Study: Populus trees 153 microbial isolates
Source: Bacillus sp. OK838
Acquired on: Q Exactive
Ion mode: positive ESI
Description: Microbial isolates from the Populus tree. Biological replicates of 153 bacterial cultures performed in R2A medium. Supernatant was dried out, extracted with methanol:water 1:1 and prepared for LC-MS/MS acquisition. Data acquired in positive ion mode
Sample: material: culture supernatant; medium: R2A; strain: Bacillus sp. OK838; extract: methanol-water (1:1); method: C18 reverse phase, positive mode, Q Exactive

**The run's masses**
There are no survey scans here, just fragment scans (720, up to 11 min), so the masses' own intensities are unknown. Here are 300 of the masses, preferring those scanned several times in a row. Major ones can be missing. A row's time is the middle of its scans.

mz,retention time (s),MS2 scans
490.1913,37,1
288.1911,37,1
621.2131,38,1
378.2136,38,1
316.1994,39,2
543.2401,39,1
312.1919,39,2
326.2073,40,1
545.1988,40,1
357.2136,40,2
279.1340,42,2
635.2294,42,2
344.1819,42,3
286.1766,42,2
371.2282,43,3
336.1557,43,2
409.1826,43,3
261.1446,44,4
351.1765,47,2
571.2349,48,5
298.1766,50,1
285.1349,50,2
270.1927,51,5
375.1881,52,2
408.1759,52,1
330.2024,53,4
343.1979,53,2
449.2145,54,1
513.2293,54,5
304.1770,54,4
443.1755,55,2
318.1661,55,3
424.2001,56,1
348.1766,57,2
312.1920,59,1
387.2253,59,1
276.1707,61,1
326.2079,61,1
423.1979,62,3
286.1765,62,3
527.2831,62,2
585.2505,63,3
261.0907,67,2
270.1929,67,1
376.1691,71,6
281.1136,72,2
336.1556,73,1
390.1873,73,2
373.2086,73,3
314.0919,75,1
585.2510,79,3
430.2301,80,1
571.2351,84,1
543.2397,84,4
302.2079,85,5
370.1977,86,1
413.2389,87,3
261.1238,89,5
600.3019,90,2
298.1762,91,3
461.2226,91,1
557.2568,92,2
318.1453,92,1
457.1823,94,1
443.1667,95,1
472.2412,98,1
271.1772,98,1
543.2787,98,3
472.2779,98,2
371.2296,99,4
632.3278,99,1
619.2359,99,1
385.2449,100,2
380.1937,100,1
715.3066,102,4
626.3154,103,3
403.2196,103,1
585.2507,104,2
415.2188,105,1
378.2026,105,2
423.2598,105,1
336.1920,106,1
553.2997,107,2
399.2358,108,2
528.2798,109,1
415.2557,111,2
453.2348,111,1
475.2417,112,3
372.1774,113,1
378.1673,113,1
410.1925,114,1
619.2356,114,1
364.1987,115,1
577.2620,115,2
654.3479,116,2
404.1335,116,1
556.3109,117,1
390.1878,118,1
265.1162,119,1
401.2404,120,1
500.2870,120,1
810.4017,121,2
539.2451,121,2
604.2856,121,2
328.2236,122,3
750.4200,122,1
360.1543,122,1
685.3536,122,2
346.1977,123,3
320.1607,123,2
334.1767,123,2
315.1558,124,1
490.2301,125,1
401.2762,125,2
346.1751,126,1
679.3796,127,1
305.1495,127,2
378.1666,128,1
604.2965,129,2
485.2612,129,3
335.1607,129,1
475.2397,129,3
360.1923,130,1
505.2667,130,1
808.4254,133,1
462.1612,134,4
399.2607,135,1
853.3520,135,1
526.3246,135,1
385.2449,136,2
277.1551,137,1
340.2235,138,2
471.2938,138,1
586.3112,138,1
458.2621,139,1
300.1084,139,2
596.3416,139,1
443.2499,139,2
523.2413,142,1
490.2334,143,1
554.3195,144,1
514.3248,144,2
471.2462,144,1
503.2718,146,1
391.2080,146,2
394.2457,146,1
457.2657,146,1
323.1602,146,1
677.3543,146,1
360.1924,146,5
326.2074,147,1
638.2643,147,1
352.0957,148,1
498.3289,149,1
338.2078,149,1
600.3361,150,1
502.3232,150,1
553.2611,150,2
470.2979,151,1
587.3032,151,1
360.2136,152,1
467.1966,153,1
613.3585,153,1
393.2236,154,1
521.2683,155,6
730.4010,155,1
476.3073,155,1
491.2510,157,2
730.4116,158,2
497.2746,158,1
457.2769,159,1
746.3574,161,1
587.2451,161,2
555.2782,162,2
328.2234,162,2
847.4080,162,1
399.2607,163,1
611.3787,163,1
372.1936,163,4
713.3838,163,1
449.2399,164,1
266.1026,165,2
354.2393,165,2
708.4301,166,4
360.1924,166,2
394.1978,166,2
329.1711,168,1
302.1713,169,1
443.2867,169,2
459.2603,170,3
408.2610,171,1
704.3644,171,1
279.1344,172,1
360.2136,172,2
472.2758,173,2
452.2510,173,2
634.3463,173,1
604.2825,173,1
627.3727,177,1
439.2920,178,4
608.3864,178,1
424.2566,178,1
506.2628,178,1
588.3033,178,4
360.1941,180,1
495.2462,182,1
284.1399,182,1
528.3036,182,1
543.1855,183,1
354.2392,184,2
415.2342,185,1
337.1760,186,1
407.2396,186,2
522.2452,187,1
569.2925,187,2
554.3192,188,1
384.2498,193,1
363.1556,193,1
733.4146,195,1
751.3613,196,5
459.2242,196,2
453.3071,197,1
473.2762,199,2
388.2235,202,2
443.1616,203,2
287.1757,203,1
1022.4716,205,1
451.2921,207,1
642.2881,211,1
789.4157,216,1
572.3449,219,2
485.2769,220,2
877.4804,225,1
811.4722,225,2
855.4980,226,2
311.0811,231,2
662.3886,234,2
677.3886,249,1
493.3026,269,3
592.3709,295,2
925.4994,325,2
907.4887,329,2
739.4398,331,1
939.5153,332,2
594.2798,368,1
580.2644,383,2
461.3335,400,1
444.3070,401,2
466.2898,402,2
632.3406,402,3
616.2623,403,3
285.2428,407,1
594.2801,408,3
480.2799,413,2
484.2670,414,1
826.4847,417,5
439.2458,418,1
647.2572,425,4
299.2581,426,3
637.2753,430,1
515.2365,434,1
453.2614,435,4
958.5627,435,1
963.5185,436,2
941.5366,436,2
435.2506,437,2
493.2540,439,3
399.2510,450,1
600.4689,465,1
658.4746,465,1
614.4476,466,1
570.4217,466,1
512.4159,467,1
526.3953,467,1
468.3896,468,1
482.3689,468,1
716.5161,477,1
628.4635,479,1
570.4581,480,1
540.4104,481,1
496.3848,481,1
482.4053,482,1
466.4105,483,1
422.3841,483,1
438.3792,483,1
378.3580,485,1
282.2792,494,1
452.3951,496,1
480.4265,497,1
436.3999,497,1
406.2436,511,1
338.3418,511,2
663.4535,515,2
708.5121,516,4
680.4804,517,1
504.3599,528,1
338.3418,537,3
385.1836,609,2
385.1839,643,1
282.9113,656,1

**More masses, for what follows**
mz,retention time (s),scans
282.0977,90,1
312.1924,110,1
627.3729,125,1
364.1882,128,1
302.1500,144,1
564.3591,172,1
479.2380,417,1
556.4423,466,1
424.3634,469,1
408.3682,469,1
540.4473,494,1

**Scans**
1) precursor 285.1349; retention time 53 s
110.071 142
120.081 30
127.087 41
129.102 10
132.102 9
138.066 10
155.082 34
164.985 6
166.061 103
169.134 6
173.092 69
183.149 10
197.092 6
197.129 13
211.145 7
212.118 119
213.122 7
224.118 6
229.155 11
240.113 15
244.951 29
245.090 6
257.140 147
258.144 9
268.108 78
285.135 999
Precursor loses NH3 to 268.108, CO to 257.140, CH3NO to 240.113. Tentatively CYCLO(-HIS-PHE), O=C1NC(Cc2cnc[nH]2)C(=O)NC1Cc1ccccc1 or a related isomer (C15H16N4O2, [M+H]+). Class: Carboxylic acids and derivatives.

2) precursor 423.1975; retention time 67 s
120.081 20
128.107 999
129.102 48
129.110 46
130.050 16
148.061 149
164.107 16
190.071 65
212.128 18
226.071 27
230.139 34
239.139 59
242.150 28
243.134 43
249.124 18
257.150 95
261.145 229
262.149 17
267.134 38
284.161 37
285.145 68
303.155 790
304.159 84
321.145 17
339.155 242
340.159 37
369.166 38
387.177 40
Precursor loses C6H10O5 to 261.145. Tentatively N-Fructosyl isoleucylglutamate, CCC(C)C(NCC1(O)OCC(O)C(O)C1O)C(=O)NC(CCC(=O)O)C(=O)O or a related isomer (C17H30N2O10, [M+H]+).

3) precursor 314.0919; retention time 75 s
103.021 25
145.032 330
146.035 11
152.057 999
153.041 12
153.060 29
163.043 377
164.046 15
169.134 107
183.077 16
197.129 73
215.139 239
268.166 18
Likely CSCC1OC(n2cnc3c(=O)[nH]c(N)nc32)C(O)C1O (C11H15N5O4S, [M+H]+). Class: 5'-deoxyribonucleosides.
Candidates for C11H15N5O4S [M+H]+, with the chance of each: CSCC1OC(n2cnc3c(=O)[nH]c(N)nc32)C(O)C1O, p=73% | something else, p=27%

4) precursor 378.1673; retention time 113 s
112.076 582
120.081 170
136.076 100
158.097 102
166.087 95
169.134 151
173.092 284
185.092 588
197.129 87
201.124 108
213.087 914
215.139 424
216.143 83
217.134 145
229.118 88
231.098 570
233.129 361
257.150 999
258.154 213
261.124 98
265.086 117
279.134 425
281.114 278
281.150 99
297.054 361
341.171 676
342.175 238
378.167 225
Tentatively Pro-Asp-Phe, O=C(O)CC(NC(=O)C1CCCN1)C(=O)NC(Cc1ccccc1)C(=O)O or a related isomer (C18H23N3O6, [M+H]+).
Candidates for C18H23N3O6 [M+H]+, with the chance of each: Pro-Asp-Phe, O=C(O)CC(NC(=O)C1CCCN1)C(=O)NC(Cc1ccccc1)C(=O)O, p=33% | something else, p=67%

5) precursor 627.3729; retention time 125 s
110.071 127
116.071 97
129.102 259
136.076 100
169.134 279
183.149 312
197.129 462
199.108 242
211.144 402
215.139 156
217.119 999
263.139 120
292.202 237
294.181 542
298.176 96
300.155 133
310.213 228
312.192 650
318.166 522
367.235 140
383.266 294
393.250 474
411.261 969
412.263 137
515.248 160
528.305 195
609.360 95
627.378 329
Tentatively CCC(C)C(NC(=O)C1CCCN1C(=O)C(N)C(C)C)C(=O)NC(C(=O)N1CCCC1C(=O)NC(C(=O)O)C(C)O)C(C)O or a related isomer (C29H50N6O9, [M+H]+). Class: Polypeptides.
Candidates for C29H50N6O9 [M+H]+, with the chance of each: CCC(C)C(NC(=O)C1CCCN1C(=O)C(N)C(C)C)C(=O)NC(C(=O)N1CCCC1C(=O)NC(C(=O)O)C(C)O)C(C)O, p=38% | CC(C)CC(NC(=O)C1CCCN1C(=O)C(N)C(C)C)C(=O)NC(C(=O)N1CCCC1C(=O)NC(C(=O)O)C(C)O)C(C)O (in silico), p=4% | something else, p=58%

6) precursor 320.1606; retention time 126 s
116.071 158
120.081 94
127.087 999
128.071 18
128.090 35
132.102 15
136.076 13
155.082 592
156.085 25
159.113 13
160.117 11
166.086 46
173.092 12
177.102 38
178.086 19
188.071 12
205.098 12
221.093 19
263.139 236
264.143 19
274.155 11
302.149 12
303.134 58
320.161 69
[M+H]+ of C16H21N3O4; probably Gly-Pro-Phe, NCC(=O)N1CCCC1C(=O)NC(Cc1ccccc1)C(=O)O or a near isomer. Class: Polypeptides.

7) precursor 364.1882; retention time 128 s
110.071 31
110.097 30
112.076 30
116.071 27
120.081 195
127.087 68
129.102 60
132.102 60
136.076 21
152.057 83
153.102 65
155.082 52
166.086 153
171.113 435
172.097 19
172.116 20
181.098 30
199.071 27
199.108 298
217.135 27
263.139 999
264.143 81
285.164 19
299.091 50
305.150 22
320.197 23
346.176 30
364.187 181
[M+H]+ of C18H25N3O5; probably Thr-Pro-Phe, CC(O)C(N)C(=O)N1CCCC1C(=O)NC(Cc1ccccc1)C(=O)O or a near isomer. Class: Polypeptides.

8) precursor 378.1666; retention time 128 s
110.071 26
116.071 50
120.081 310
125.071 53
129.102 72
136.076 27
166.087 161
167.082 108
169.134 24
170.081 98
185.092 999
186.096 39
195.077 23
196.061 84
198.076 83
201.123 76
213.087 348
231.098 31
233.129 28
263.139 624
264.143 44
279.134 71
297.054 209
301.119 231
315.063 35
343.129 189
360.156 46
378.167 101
Precursor loses H2O + NH3 to 343.129. Tentatively Asp-Pro-Phe, NC(CC(=O)O)C(=O)N1CCCC1C(=O)NC(Cc1ccccc1)C(=O)O or a related isomer (C18H23N3O6, [M+H]+).
Candidates for C18H23N3O6 [M+H]+, with the chance of each: Asp-Pro-Phe, NC(CC(=O)O)C(=O)N1CCCC1C(=O)NC(Cc1ccccc1)C(=O)O, p=27% | something else, p=73%

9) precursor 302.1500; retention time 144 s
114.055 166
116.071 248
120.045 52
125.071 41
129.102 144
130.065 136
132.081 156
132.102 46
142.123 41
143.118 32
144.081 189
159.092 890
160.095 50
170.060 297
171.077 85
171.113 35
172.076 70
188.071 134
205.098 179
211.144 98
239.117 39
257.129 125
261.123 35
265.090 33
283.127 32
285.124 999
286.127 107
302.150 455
[M+H]+ of C16H19N3O3. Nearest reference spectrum trp-pro, NC(Cc1c[nH]c2ccccc12)C(=O)N1CCCC1C(=O)O; the fit is partial, so an isomer is as likely. Class: Organic acids and derivatives > Carboxylic acids and derivatives.

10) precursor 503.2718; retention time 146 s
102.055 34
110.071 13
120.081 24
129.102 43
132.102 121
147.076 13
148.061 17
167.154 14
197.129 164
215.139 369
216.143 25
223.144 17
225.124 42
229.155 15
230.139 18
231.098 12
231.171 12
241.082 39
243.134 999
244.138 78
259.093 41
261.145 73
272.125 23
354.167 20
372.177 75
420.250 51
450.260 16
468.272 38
Tentatively CC(C)CC(N)C(=O)NC(CCC(=O)O)C(=O)NC(CCC(=O)O)C(=O)NC(CC(C)C)C(=O)O or a related isomer (C22H38N4O9, [M+H]+). Class: Polypeptides.
Candidates for C22H38N4O9 [M+H]+, with the chance of each: CC(C)CC(N)C(=O)NC(CCC(=O)O)C(=O)NC(CCC(=O)O)C(=O)NC(CC(C)C)C(=O)O, p=16% | something else, p=84%

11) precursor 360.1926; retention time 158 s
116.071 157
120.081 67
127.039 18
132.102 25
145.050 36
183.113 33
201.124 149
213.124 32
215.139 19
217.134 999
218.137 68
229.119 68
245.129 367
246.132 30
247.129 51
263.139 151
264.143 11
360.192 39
[M+H]+ of C19H25N3O4; probably Pro-Phe-Pro, O=C(NC(Cc1ccccc1)C(=O)N1CCCC1C(=O)O)C1CCCN1 or a near isomer. Class: Polypeptides.

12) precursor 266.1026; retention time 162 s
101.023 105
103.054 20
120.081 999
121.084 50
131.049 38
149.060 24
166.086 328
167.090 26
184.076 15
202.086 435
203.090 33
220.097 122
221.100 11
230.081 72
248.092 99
Precursor loses CH2O2 to 220.097, CH2O2 + H2O to 202.086. Likely N-succinyl-phenylalanine, O=C(O)CCC(=O)NC(Cc1ccccc1)C(=O)O (C13H15NO5, [M+H]+). Class: Carboxylic acids and derivatives.
Candidates for C13H15NO5 [M+H]+, with the chance of each: N-succinyl-phenylalanine, O=C(O)CCC(=O)NC(Cc1ccccc1)C(=O)O, p=74% | something else, p=26%

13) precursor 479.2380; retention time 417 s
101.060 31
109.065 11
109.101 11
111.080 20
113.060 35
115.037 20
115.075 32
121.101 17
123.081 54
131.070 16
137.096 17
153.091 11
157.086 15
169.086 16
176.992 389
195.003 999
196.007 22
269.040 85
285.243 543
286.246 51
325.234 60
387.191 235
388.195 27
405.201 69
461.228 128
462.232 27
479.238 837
Precursor loses H2O to 461.228. Likely the lipid LPG 14:0 (C20H41O9P, [M+Na]+).

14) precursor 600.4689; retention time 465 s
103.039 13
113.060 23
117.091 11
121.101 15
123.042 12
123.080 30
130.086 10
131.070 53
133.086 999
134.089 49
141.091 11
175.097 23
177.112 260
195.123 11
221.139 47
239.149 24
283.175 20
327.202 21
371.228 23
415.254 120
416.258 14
[M+NH4]+ of C30H62O10; probably Polidocanol, CCCCCCCCCCCCOCCOCCOCCOCCOCCOCCOCCOCCOCCO or a near isomer. Class: Organooxygen compounds.

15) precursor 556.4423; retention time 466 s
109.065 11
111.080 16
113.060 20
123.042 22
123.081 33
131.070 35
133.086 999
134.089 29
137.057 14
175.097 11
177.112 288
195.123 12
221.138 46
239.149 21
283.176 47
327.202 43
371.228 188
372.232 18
Tentatively Octaethylene glycol monododecyl ether, CCCCCCCCCCCCOCCOCCOCCOCCOCCOCCOCCOCCO or a related isomer (C28H58O9, [M+NH4]+). Class: Organooxygen compounds.

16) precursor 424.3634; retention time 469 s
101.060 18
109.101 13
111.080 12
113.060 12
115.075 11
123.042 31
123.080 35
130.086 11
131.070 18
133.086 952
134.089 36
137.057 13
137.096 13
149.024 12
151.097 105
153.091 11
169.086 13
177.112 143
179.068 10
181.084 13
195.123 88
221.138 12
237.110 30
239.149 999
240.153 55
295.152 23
[M+NH4]+ of C22H46O6; probably Laureth-5, CCCCCCCCCCCCOCCOCCOCCOCCOCCO or a near isomer. Class: Organooxygen compounds.
Candidates for C22H46O6 [M+NH4]+, with the chance of each: Laureth-5, CCCCCCCCCCCCOCCOCCOCCOCCOCCO, p=44% | CCCCCCCCCCC(C)OCCOCCOCCOCCOCCO, p=17% | CCCCCCCCCC(CC)OCCOCCOCCOCCOCCO, p=4% | CCCCCCCC(CCCC)OCCOCCOCCOCCOCCO, p=3% | something else, p=32%

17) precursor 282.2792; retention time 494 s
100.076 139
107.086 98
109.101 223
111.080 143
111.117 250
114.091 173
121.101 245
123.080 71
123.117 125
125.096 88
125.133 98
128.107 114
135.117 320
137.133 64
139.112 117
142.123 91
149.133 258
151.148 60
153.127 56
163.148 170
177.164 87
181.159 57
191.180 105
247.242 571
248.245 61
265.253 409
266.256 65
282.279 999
Precursor loses NH3 to 265.253, H2O + NH3 to 247.242. Tentatively the lipid FA 18:1 amide (C18H35NO, [M+H]+).

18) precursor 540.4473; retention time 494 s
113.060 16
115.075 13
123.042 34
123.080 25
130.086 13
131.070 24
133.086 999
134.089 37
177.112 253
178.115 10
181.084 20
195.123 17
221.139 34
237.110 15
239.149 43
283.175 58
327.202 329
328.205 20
Tentatively CCCCCCCCCCCCCCOCCOCCOCCOCCOCCOCCOCCO or a related isomer (C28H58O8, [M+NH4]+). Class: Organooxygen compounds.

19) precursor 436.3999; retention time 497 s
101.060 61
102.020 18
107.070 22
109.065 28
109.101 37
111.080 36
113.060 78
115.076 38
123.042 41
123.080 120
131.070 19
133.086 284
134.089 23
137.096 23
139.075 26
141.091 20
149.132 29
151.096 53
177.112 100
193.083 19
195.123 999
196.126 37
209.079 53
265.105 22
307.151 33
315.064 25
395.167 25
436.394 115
Tentatively 2-[2-[2-(2-hexadecoxyethoxy)ethoxy]ethoxy]ethanol, CCCCCCCCCCCCCCCCOCCOCCOCCOCCO or a related isomer (C24H50O5, [M+NH4]+). Class: Organooxygen compounds.

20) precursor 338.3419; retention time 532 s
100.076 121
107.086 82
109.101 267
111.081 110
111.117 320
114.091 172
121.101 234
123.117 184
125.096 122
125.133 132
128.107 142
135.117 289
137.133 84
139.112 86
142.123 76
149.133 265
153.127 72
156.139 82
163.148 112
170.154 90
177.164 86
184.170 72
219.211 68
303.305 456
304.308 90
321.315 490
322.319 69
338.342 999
[M+H]+ of FA 22:1 amide, C22H43NO; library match, given at the level the spectrum supports. Class: fatty acid amide.

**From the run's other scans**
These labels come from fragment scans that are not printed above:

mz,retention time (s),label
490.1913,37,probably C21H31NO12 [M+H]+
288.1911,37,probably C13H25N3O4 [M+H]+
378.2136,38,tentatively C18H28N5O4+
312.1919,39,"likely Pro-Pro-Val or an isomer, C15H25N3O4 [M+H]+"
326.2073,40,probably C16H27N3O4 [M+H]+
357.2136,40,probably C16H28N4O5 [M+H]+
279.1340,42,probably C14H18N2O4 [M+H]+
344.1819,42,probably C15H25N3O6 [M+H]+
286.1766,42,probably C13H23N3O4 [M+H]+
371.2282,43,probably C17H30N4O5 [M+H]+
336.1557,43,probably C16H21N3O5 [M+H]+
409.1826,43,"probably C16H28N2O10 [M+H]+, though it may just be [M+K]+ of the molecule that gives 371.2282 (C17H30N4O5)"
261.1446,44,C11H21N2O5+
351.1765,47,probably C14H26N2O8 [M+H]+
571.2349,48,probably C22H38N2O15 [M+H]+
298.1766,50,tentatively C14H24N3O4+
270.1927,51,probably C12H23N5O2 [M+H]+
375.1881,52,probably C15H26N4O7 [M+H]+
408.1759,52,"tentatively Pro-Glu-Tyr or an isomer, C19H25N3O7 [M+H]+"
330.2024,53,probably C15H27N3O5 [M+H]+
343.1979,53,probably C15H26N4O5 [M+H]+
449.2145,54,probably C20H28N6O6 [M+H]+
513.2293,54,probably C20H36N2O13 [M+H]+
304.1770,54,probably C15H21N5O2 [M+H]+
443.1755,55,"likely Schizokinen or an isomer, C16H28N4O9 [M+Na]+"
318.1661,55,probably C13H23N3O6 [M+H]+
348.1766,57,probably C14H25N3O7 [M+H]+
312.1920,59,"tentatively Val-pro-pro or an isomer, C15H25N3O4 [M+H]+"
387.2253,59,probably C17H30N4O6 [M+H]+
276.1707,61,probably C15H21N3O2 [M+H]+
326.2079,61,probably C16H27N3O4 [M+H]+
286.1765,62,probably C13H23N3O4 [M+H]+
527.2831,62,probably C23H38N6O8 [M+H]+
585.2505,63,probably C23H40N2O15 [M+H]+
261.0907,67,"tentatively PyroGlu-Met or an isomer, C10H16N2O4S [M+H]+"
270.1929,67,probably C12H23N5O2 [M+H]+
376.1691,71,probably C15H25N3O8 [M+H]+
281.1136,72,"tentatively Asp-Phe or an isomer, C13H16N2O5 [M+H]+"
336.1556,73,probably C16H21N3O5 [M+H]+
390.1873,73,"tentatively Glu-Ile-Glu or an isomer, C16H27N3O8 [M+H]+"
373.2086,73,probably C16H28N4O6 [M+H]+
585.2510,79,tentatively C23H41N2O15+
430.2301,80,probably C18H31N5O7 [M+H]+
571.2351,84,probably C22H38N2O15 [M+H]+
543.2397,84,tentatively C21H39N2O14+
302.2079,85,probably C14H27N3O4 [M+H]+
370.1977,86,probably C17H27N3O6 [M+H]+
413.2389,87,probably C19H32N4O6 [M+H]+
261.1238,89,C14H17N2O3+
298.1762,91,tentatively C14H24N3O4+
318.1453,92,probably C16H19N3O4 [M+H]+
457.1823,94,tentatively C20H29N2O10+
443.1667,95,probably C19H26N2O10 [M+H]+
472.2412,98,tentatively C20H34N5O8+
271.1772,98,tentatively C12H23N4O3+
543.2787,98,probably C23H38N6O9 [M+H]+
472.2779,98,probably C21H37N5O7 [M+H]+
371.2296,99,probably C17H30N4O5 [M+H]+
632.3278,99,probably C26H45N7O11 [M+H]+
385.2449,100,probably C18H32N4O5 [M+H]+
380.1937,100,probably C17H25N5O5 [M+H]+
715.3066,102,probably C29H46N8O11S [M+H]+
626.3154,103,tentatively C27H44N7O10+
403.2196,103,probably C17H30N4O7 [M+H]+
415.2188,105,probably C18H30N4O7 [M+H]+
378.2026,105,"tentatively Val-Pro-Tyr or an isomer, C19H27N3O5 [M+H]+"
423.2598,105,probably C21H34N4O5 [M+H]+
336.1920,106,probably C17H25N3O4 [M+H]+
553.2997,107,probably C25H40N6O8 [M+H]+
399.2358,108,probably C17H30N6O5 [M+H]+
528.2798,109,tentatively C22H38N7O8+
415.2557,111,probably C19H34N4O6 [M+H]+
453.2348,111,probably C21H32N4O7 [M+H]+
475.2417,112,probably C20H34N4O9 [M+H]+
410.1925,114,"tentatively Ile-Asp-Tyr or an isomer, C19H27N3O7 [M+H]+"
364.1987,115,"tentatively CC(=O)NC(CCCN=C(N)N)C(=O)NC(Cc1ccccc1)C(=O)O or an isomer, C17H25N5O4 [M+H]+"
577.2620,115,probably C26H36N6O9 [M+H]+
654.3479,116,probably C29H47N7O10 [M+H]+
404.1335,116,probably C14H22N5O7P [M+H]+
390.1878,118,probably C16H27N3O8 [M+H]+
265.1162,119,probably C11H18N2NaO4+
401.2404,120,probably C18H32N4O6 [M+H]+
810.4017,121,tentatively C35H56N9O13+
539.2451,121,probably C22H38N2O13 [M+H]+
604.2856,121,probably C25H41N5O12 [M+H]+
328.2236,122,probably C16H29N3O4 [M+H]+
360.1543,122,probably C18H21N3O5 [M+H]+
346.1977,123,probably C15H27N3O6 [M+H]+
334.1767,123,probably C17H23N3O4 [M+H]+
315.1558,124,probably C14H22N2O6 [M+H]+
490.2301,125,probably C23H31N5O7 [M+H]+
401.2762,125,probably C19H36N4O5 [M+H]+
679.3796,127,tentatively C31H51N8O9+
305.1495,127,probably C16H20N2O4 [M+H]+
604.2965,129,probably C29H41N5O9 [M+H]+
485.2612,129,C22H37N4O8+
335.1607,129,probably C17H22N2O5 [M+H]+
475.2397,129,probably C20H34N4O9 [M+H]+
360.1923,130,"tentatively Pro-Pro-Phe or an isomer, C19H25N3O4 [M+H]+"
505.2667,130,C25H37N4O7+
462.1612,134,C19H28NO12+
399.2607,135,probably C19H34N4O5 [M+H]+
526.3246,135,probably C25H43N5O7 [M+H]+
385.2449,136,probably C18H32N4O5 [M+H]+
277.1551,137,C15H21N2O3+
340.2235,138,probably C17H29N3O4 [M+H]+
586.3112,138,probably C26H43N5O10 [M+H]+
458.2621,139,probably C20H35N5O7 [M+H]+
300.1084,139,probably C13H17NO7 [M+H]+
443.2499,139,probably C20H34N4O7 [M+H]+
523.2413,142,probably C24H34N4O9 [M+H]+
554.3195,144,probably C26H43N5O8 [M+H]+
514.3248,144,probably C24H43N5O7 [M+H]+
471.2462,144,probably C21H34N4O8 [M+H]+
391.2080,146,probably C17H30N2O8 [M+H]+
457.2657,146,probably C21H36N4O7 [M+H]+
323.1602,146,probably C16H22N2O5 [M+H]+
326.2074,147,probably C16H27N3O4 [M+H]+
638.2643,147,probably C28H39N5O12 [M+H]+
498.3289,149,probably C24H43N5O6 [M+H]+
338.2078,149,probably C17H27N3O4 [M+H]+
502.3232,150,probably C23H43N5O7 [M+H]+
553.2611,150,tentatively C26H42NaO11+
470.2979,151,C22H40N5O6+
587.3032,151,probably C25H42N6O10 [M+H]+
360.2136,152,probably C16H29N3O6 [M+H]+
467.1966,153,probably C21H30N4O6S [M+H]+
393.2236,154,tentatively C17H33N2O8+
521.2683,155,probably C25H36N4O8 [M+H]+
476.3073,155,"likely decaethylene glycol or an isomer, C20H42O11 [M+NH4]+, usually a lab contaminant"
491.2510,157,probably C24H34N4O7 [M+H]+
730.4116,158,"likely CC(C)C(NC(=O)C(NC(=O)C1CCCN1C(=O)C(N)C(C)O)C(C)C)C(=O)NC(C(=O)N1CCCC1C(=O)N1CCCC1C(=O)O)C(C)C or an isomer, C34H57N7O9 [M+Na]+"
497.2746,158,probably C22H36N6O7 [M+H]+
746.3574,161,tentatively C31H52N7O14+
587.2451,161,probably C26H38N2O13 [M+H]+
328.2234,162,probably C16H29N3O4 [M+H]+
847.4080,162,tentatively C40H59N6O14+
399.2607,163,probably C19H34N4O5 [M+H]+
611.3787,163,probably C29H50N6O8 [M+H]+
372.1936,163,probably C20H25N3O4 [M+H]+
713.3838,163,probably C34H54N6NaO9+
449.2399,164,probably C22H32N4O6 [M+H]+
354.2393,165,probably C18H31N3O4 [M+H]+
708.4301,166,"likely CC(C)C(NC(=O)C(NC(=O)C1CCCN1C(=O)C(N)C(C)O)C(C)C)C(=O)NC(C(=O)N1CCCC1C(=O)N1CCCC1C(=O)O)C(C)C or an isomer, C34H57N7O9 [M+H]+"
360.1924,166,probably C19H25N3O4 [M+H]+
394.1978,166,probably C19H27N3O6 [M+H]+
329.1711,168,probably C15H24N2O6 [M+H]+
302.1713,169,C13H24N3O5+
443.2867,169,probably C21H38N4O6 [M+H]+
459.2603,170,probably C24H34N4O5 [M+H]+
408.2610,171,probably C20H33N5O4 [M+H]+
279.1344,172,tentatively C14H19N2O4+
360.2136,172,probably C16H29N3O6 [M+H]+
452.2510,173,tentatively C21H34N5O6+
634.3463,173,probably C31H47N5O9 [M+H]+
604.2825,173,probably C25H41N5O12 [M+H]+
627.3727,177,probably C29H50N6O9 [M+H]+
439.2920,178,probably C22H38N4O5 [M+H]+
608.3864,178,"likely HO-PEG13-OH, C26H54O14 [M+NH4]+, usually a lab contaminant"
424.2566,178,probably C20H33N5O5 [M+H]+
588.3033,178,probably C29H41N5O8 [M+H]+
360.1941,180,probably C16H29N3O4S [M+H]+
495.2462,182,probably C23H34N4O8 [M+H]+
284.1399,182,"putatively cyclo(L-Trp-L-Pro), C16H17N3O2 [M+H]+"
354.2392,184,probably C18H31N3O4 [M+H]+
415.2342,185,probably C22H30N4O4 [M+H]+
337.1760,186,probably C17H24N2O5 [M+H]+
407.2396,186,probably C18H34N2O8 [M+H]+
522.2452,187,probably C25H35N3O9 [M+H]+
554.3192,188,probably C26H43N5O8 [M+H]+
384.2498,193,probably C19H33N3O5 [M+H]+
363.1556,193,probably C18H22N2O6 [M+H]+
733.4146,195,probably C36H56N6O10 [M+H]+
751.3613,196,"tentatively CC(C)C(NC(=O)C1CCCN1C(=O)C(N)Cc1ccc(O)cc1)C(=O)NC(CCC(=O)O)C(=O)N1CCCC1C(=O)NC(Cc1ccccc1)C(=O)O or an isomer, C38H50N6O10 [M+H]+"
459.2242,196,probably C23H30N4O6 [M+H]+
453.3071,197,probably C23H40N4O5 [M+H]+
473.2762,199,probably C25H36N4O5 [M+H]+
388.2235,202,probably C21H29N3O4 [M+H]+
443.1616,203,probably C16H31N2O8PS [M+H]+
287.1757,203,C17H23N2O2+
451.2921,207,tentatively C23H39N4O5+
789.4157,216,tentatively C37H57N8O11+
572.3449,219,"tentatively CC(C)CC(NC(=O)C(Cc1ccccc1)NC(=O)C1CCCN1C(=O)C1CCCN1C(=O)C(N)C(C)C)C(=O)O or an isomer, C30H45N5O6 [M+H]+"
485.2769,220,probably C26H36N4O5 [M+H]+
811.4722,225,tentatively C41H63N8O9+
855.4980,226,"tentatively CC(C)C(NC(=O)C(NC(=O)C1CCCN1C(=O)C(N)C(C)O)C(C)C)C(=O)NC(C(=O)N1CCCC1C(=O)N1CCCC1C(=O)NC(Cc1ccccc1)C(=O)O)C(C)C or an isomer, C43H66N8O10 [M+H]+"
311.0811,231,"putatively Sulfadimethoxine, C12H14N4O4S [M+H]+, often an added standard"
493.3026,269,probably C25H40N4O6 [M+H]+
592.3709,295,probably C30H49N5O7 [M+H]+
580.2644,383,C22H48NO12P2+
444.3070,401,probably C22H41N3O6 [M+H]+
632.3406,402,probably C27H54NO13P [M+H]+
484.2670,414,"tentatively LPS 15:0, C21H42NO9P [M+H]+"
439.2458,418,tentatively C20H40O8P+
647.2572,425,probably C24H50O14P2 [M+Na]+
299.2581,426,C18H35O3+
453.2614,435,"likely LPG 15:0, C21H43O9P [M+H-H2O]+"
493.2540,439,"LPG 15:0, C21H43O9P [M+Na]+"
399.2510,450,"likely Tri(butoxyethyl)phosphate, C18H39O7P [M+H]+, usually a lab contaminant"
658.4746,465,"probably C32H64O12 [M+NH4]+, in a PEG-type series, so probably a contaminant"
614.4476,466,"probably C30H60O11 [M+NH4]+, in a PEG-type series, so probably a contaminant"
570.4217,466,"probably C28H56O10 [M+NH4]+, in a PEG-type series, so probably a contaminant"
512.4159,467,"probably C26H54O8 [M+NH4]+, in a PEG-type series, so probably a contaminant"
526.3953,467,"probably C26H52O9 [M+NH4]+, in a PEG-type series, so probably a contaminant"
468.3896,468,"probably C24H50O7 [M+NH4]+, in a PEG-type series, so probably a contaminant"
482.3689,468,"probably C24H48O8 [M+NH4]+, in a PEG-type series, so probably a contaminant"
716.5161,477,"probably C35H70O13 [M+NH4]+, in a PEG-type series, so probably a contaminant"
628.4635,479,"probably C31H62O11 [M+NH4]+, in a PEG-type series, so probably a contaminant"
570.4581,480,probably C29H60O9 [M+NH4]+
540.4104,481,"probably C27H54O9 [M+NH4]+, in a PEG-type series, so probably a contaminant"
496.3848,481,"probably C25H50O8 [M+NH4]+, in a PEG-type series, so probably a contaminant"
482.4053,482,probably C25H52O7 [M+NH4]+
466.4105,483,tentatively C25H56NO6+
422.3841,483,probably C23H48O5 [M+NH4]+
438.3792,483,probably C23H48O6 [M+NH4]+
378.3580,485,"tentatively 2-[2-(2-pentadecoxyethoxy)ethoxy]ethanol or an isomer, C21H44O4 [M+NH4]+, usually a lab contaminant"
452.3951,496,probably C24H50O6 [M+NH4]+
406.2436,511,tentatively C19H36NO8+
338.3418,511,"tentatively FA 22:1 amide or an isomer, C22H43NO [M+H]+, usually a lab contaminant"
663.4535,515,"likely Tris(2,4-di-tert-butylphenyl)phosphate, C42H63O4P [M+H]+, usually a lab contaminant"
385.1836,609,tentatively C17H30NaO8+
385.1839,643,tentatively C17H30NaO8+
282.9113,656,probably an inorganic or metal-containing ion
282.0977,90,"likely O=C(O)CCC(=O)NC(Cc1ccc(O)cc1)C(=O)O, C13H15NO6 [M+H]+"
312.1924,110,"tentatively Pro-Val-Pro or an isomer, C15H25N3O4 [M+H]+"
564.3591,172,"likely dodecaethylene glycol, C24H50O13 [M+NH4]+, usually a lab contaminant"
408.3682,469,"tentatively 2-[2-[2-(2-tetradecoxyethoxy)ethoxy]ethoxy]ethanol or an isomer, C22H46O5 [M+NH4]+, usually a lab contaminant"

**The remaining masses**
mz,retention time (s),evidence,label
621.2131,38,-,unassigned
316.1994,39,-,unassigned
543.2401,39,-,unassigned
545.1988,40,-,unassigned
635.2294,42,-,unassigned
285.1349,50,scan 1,"tentatively CYCLO(-HIS-PHE) or an isomer, C15H16N4O2 [M+H]+"
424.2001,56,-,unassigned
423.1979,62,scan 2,"tentatively N-Fructosyl isoleucylglutamate or an isomer, C17H30N2O10 [M+H]+"
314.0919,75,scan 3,"likely CSCC1OC(n2cnc3c(=O)[nH]c(N)nc32)C(O)C1O, C11H15N5O4S [M+H]+"
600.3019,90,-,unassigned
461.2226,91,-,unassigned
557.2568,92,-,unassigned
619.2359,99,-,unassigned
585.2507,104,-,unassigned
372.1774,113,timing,probably [M+H-H2O]+ of the molecule that gives 390.1878 (C16H27N3O8)
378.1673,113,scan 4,"tentatively Pro-Asp-Phe or an isomer, C18H23N3O6 [M+H]+"
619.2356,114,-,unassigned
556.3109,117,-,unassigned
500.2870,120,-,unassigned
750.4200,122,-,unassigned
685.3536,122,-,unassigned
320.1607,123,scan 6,"likely Gly-Pro-Phe or an isomer, C16H21N3O4 [M+H]+"
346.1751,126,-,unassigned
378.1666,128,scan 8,"tentatively Asp-Pro-Phe or an isomer, C18H23N3O6 [M+H]+"
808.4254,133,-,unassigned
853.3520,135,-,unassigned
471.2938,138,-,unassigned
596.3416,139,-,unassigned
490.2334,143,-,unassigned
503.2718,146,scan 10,"tentatively CC(C)CC(N)C(=O)NC(CCC(=O)O)C(=O)NC(CCC(=O)O)C(=O)NC(CC(C)C)C(=O)O or an isomer, C22H38N4O9 [M+H]+"
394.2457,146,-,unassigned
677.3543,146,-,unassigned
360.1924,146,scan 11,"likely Pro-Phe-Pro or an isomer, C19H25N3O4 [M+H]+"
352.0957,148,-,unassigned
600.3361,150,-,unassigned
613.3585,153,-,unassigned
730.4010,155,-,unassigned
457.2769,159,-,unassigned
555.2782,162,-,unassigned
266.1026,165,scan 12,"likely N-succinyl-phenylalanine, C13H15NO5 [M+H]+"
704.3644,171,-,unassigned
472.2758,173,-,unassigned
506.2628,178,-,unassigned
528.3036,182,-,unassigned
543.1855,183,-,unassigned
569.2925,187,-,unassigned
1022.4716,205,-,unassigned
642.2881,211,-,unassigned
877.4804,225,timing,probably [M+Na]+ of the molecule that gives 855.4980 (C43H66N8O10)
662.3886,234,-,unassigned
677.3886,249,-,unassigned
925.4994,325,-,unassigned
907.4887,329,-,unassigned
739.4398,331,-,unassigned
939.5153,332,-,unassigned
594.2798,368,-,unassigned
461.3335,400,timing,probably [M+NH4]+ of the molecule that gives 444.3070 (C22H41N3O6)
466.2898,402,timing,probably [M+Na]+ of the molecule that gives 444.3070 (C22H41N3O6)
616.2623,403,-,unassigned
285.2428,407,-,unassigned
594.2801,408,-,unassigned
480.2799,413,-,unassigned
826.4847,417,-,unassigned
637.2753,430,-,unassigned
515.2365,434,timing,probably [M+2Na-H]+ of the molecule that gives 493.2540 (LPG 15:0)
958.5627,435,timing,probably [2M+NH4]+ of the molecule that gives 453.2614 (likely LPG 15:0)
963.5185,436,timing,probably [2M+Na]+ of the molecule that gives 493.2540 (LPG 15:0)
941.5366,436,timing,probably [2M+H]+ of the molecule that gives 453.2614 (likely LPG 15:0)
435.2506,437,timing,probably [M+H-2H2O]+ of the molecule that gives 453.2614 (likely LPG 15:0)
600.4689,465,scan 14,"likely Polidocanol or an isomer, C30H62O10 [M+NH4]+, usually a lab contaminant"
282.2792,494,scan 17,"tentatively FA 18:1 amide, C18H35NO [M+H]+, usually a lab contaminant"
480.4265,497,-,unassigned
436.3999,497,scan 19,"tentatively 2-[2-[2-(2-hexadecoxyethoxy)ethoxy]ethoxy]ethanol or an isomer, C24H50O5 [M+NH4]+, usually a lab contaminant"
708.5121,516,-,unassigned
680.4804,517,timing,"probably [M+NH4]+ of the molecule that gives 663.4535 (likely Tris(2,4-di-tert-butylphenyl)phosphate), usually a lab contaminant"
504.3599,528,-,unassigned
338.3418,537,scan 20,"putatively FA 22:1 amide, C22H43NO [M+H]+, usually a lab contaminant"
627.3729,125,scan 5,"tentatively CCC(C)C(NC(=O)C1CCCN1C(=O)C(N)C(C)C)C(=O)NC(C(=O)N1CCCC1C(=O)NC(C(=O)O)C(C)O)C(C)O or an isomer, C29H50N6O9 [M+H]+"
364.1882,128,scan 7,"likely Thr-Pro-Phe or an isomer, C18H25N3O5 [M+H]+"
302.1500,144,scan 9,"tentatively trp-pro or an isomer, C16H19N3O3 [M+H]+"
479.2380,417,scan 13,"likely LPG 14:0, C20H41O9P [M+Na]+"
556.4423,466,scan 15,"tentatively Octaethylene glycol monododecyl ether or an isomer, C28H58O9 [M+NH4]+, usually a lab contaminant"
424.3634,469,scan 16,"likely Laureth-5 or an isomer, C22H46O6 [M+NH4]+, usually a lab contaminant"
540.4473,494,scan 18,"tentatively CCCCCCCCCCCCCCOCCOCCOCCOCCOCCOCCOCCO or an isomer, C28H58O8 [M+NH4]+, usually a lab contaminant"

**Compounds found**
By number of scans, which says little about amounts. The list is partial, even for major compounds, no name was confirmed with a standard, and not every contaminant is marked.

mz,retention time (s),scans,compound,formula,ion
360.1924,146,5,likely Pro-Phe-Pro or an isomer,C19H25N3O4,[M+H]+
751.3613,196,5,tentatively CC(C)C(NC(=O)C1CCCN1C(=O)C(N)Cc1ccc(O)cc1)C(=O)NC(CCC(=O)O)C(=O)N1CCCC1C(=O)NC(Cc1ccccc1)C(=O)O or an isomer,C38H50N6O10,[M+H]+
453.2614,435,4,likely LPG 15:0,C21H43O9P,[M+H-H2O]+
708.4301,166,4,likely CC(C)C(NC(=O)C(NC(=O)C1CCCN1C(=O)C(N)C(C)O)C(C)C)C(=O)NC(C(=O)N1CCCC1C(=O)N1CCCC1C(=O)O)C(C)C or an isomer,C34H57N7O9,[M+H]+
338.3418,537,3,"putatively FA 22:1 amide, usually a lab contaminant",C22H43NO,[M+H]+
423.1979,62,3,tentatively N-Fructosyl isoleucylglutamate or an isomer,C17H30N2O10,[M+H]+
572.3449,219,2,tentatively CC(C)CC(NC(=O)C(Cc1ccccc1)NC(=O)C1CCCN1C(=O)C1CCCN1C(=O)C(N)C(C)C)C(=O)O or an isomer,C30H45N5O6,[M+H]+
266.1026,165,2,likely N-succinyl-phenylalanine,C13H15NO5,[M+H]+
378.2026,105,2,tentatively Val-Pro-Tyr or an isomer,C19H27N3O5,[M+H]+
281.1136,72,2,tentatively Asp-Phe or an isomer,C13H16N2O5,[M+H]+
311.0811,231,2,"putatively Sulfadimethoxine, often an added standard",C12H14N4O4S,[M+H]+
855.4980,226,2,tentatively CC(C)C(NC(=O)C(NC(=O)C1CCCN1C(=O)C(N)C(C)O)C(C)C)C(=O)NC(C(=O)N1CCCC1C(=O)N1CCCC1C(=O)NC(Cc1ccccc1)C(=O)O)C(C)C or an isomer,C43H66N8O10,[M+H]+
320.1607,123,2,likely Gly-Pro-Phe or an isomer,C16H21N3O4,[M+H]+
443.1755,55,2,likely Schizokinen or an isomer,C16H28N4O9,[M+Na]+
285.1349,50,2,tentatively CYCLO(-HIS-PHE) or an isomer,C15H16N4O2,[M+H]+
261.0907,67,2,tentatively PyroGlu-Met or an isomer,C10H16N2O4S,[M+H]+
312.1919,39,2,likely Pro-Pro-Val or an isomer,C15H25N3O4,[M+H]+
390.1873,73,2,tentatively Glu-Ile-Glu or an isomer,C16H27N3O8,[M+H]+
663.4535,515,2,"likely Tris(2,4-di-tert-butylphenyl)phosphate, usually a lab contaminant",C42H63O4P,[M+H]+
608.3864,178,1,"likely HO-PEG13-OH, usually a lab contaminant",C26H54O14,[M+NH4]+
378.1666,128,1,tentatively Asp-Pro-Phe or an isomer,C18H23N3O6,[M+H]+
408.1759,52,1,tentatively Pro-Glu-Tyr or an isomer,C19H25N3O7,[M+H]+
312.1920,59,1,tentatively Val-pro-pro or an isomer,C15H25N3O4,[M+H]+
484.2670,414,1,tentatively LPS 15:0,C21H42NO9P,[M+H]+
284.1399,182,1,putatively cyclo(L-Trp-L-Pro),C16H17N3O2,[M+H]+
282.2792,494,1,"tentatively FA 18:1 amide, usually a lab contaminant",C18H35NO,[M+H]+
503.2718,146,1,tentatively CC(C)CC(N)C(=O)NC(CCC(=O)O)C(=O)NC(CCC(=O)O)C(=O)NC(CC(C)C)C(=O)O or an isomer,C22H38N4O9,[M+H]+
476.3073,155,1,"likely decaethylene glycol or an isomer, usually a lab contaminant",C20H42O11,[M+NH4]+
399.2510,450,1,"likely Tri(butoxyethyl)phosphate, usually a lab contaminant",C18H39O7P,[M+H]+
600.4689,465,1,"likely Polidocanol or an isomer, usually a lab contaminant",C30H62O10,[M+NH4]+
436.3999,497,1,"tentatively 2-[2-[2-(2-hexadecoxyethoxy)ethoxy]ethoxy]ethanol or an isomer, usually a lab contaminant",C24H50O5,[M+NH4]+
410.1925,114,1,tentatively Ile-Asp-Tyr or an isomer,C19H27N3O7,[M+H]+
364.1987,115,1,tentatively CC(=O)NC(CCCN=C(N)N)C(=O)NC(Cc1ccccc1)C(=O)O or an isomer,C17H25N5O4,[M+H]+
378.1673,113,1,tentatively Pro-Asp-Phe or an isomer,C18H23N3O6,[M+H]+
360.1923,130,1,tentatively Pro-Pro-Phe or an isomer,C19H25N3O4,[M+H]+
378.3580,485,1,"tentatively 2-[2-(2-pentadecoxyethoxy)ethoxy]ethanol or an isomer, usually a lab contaminant",C21H44O4,[M+NH4]+
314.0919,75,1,likely CSCC1OC(n2cnc3c(=O)[nH]c(N)nc32)C(O)C1O,C11H15N5O4S,[M+H]+
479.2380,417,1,likely LPG 14:0,C20H41O9P,[M+Na]+
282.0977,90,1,likely O=C(O)CCC(=O)NC(Cc1ccc(O)cc1)C(=O)O,C13H15NO6,[M+H]+
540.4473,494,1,"tentatively CCCCCCCCCCCCCCOCCOCCOCCOCCOCCOCCOCCO or an isomer, usually a lab contaminant",C28H58O8,[M+NH4]+
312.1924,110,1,tentatively Pro-Val-Pro or an isomer,C15H25N3O4,[M+H]+
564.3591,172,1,"likely dodecaethylene glycol, usually a lab contaminant",C24H50O13,[M+NH4]+
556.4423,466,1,"tentatively Octaethylene glycol monododecyl ether or an isomer, usually a lab contaminant",C28H58O9,[M+NH4]+
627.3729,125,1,tentatively CCC(C)C(NC(=O)C1CCCN1C(=O)C(N)C(C)C)C(=O)NC(C(=O)N1CCCC1C(=O)NC(C(=O)O)C(C)O)C(C)O or an isomer,C29H50N6O9,[M+H]+
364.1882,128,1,likely Thr-Pro-Phe or an isomer,C18H25N3O5,[M+H]+
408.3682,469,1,"tentatively 2-[2-[2-(2-tetradecoxyethoxy)ethoxy]ethoxy]ethanol or an isomer, usually a lab contaminant",C22H46O5,[M+NH4]+
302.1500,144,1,tentatively trp-pro or an isomer,C16H19N3O3,[M+H]+
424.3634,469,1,"likely Laureth-5 or an isomer, usually a lab contaminant",C22H46O6,[M+NH4]+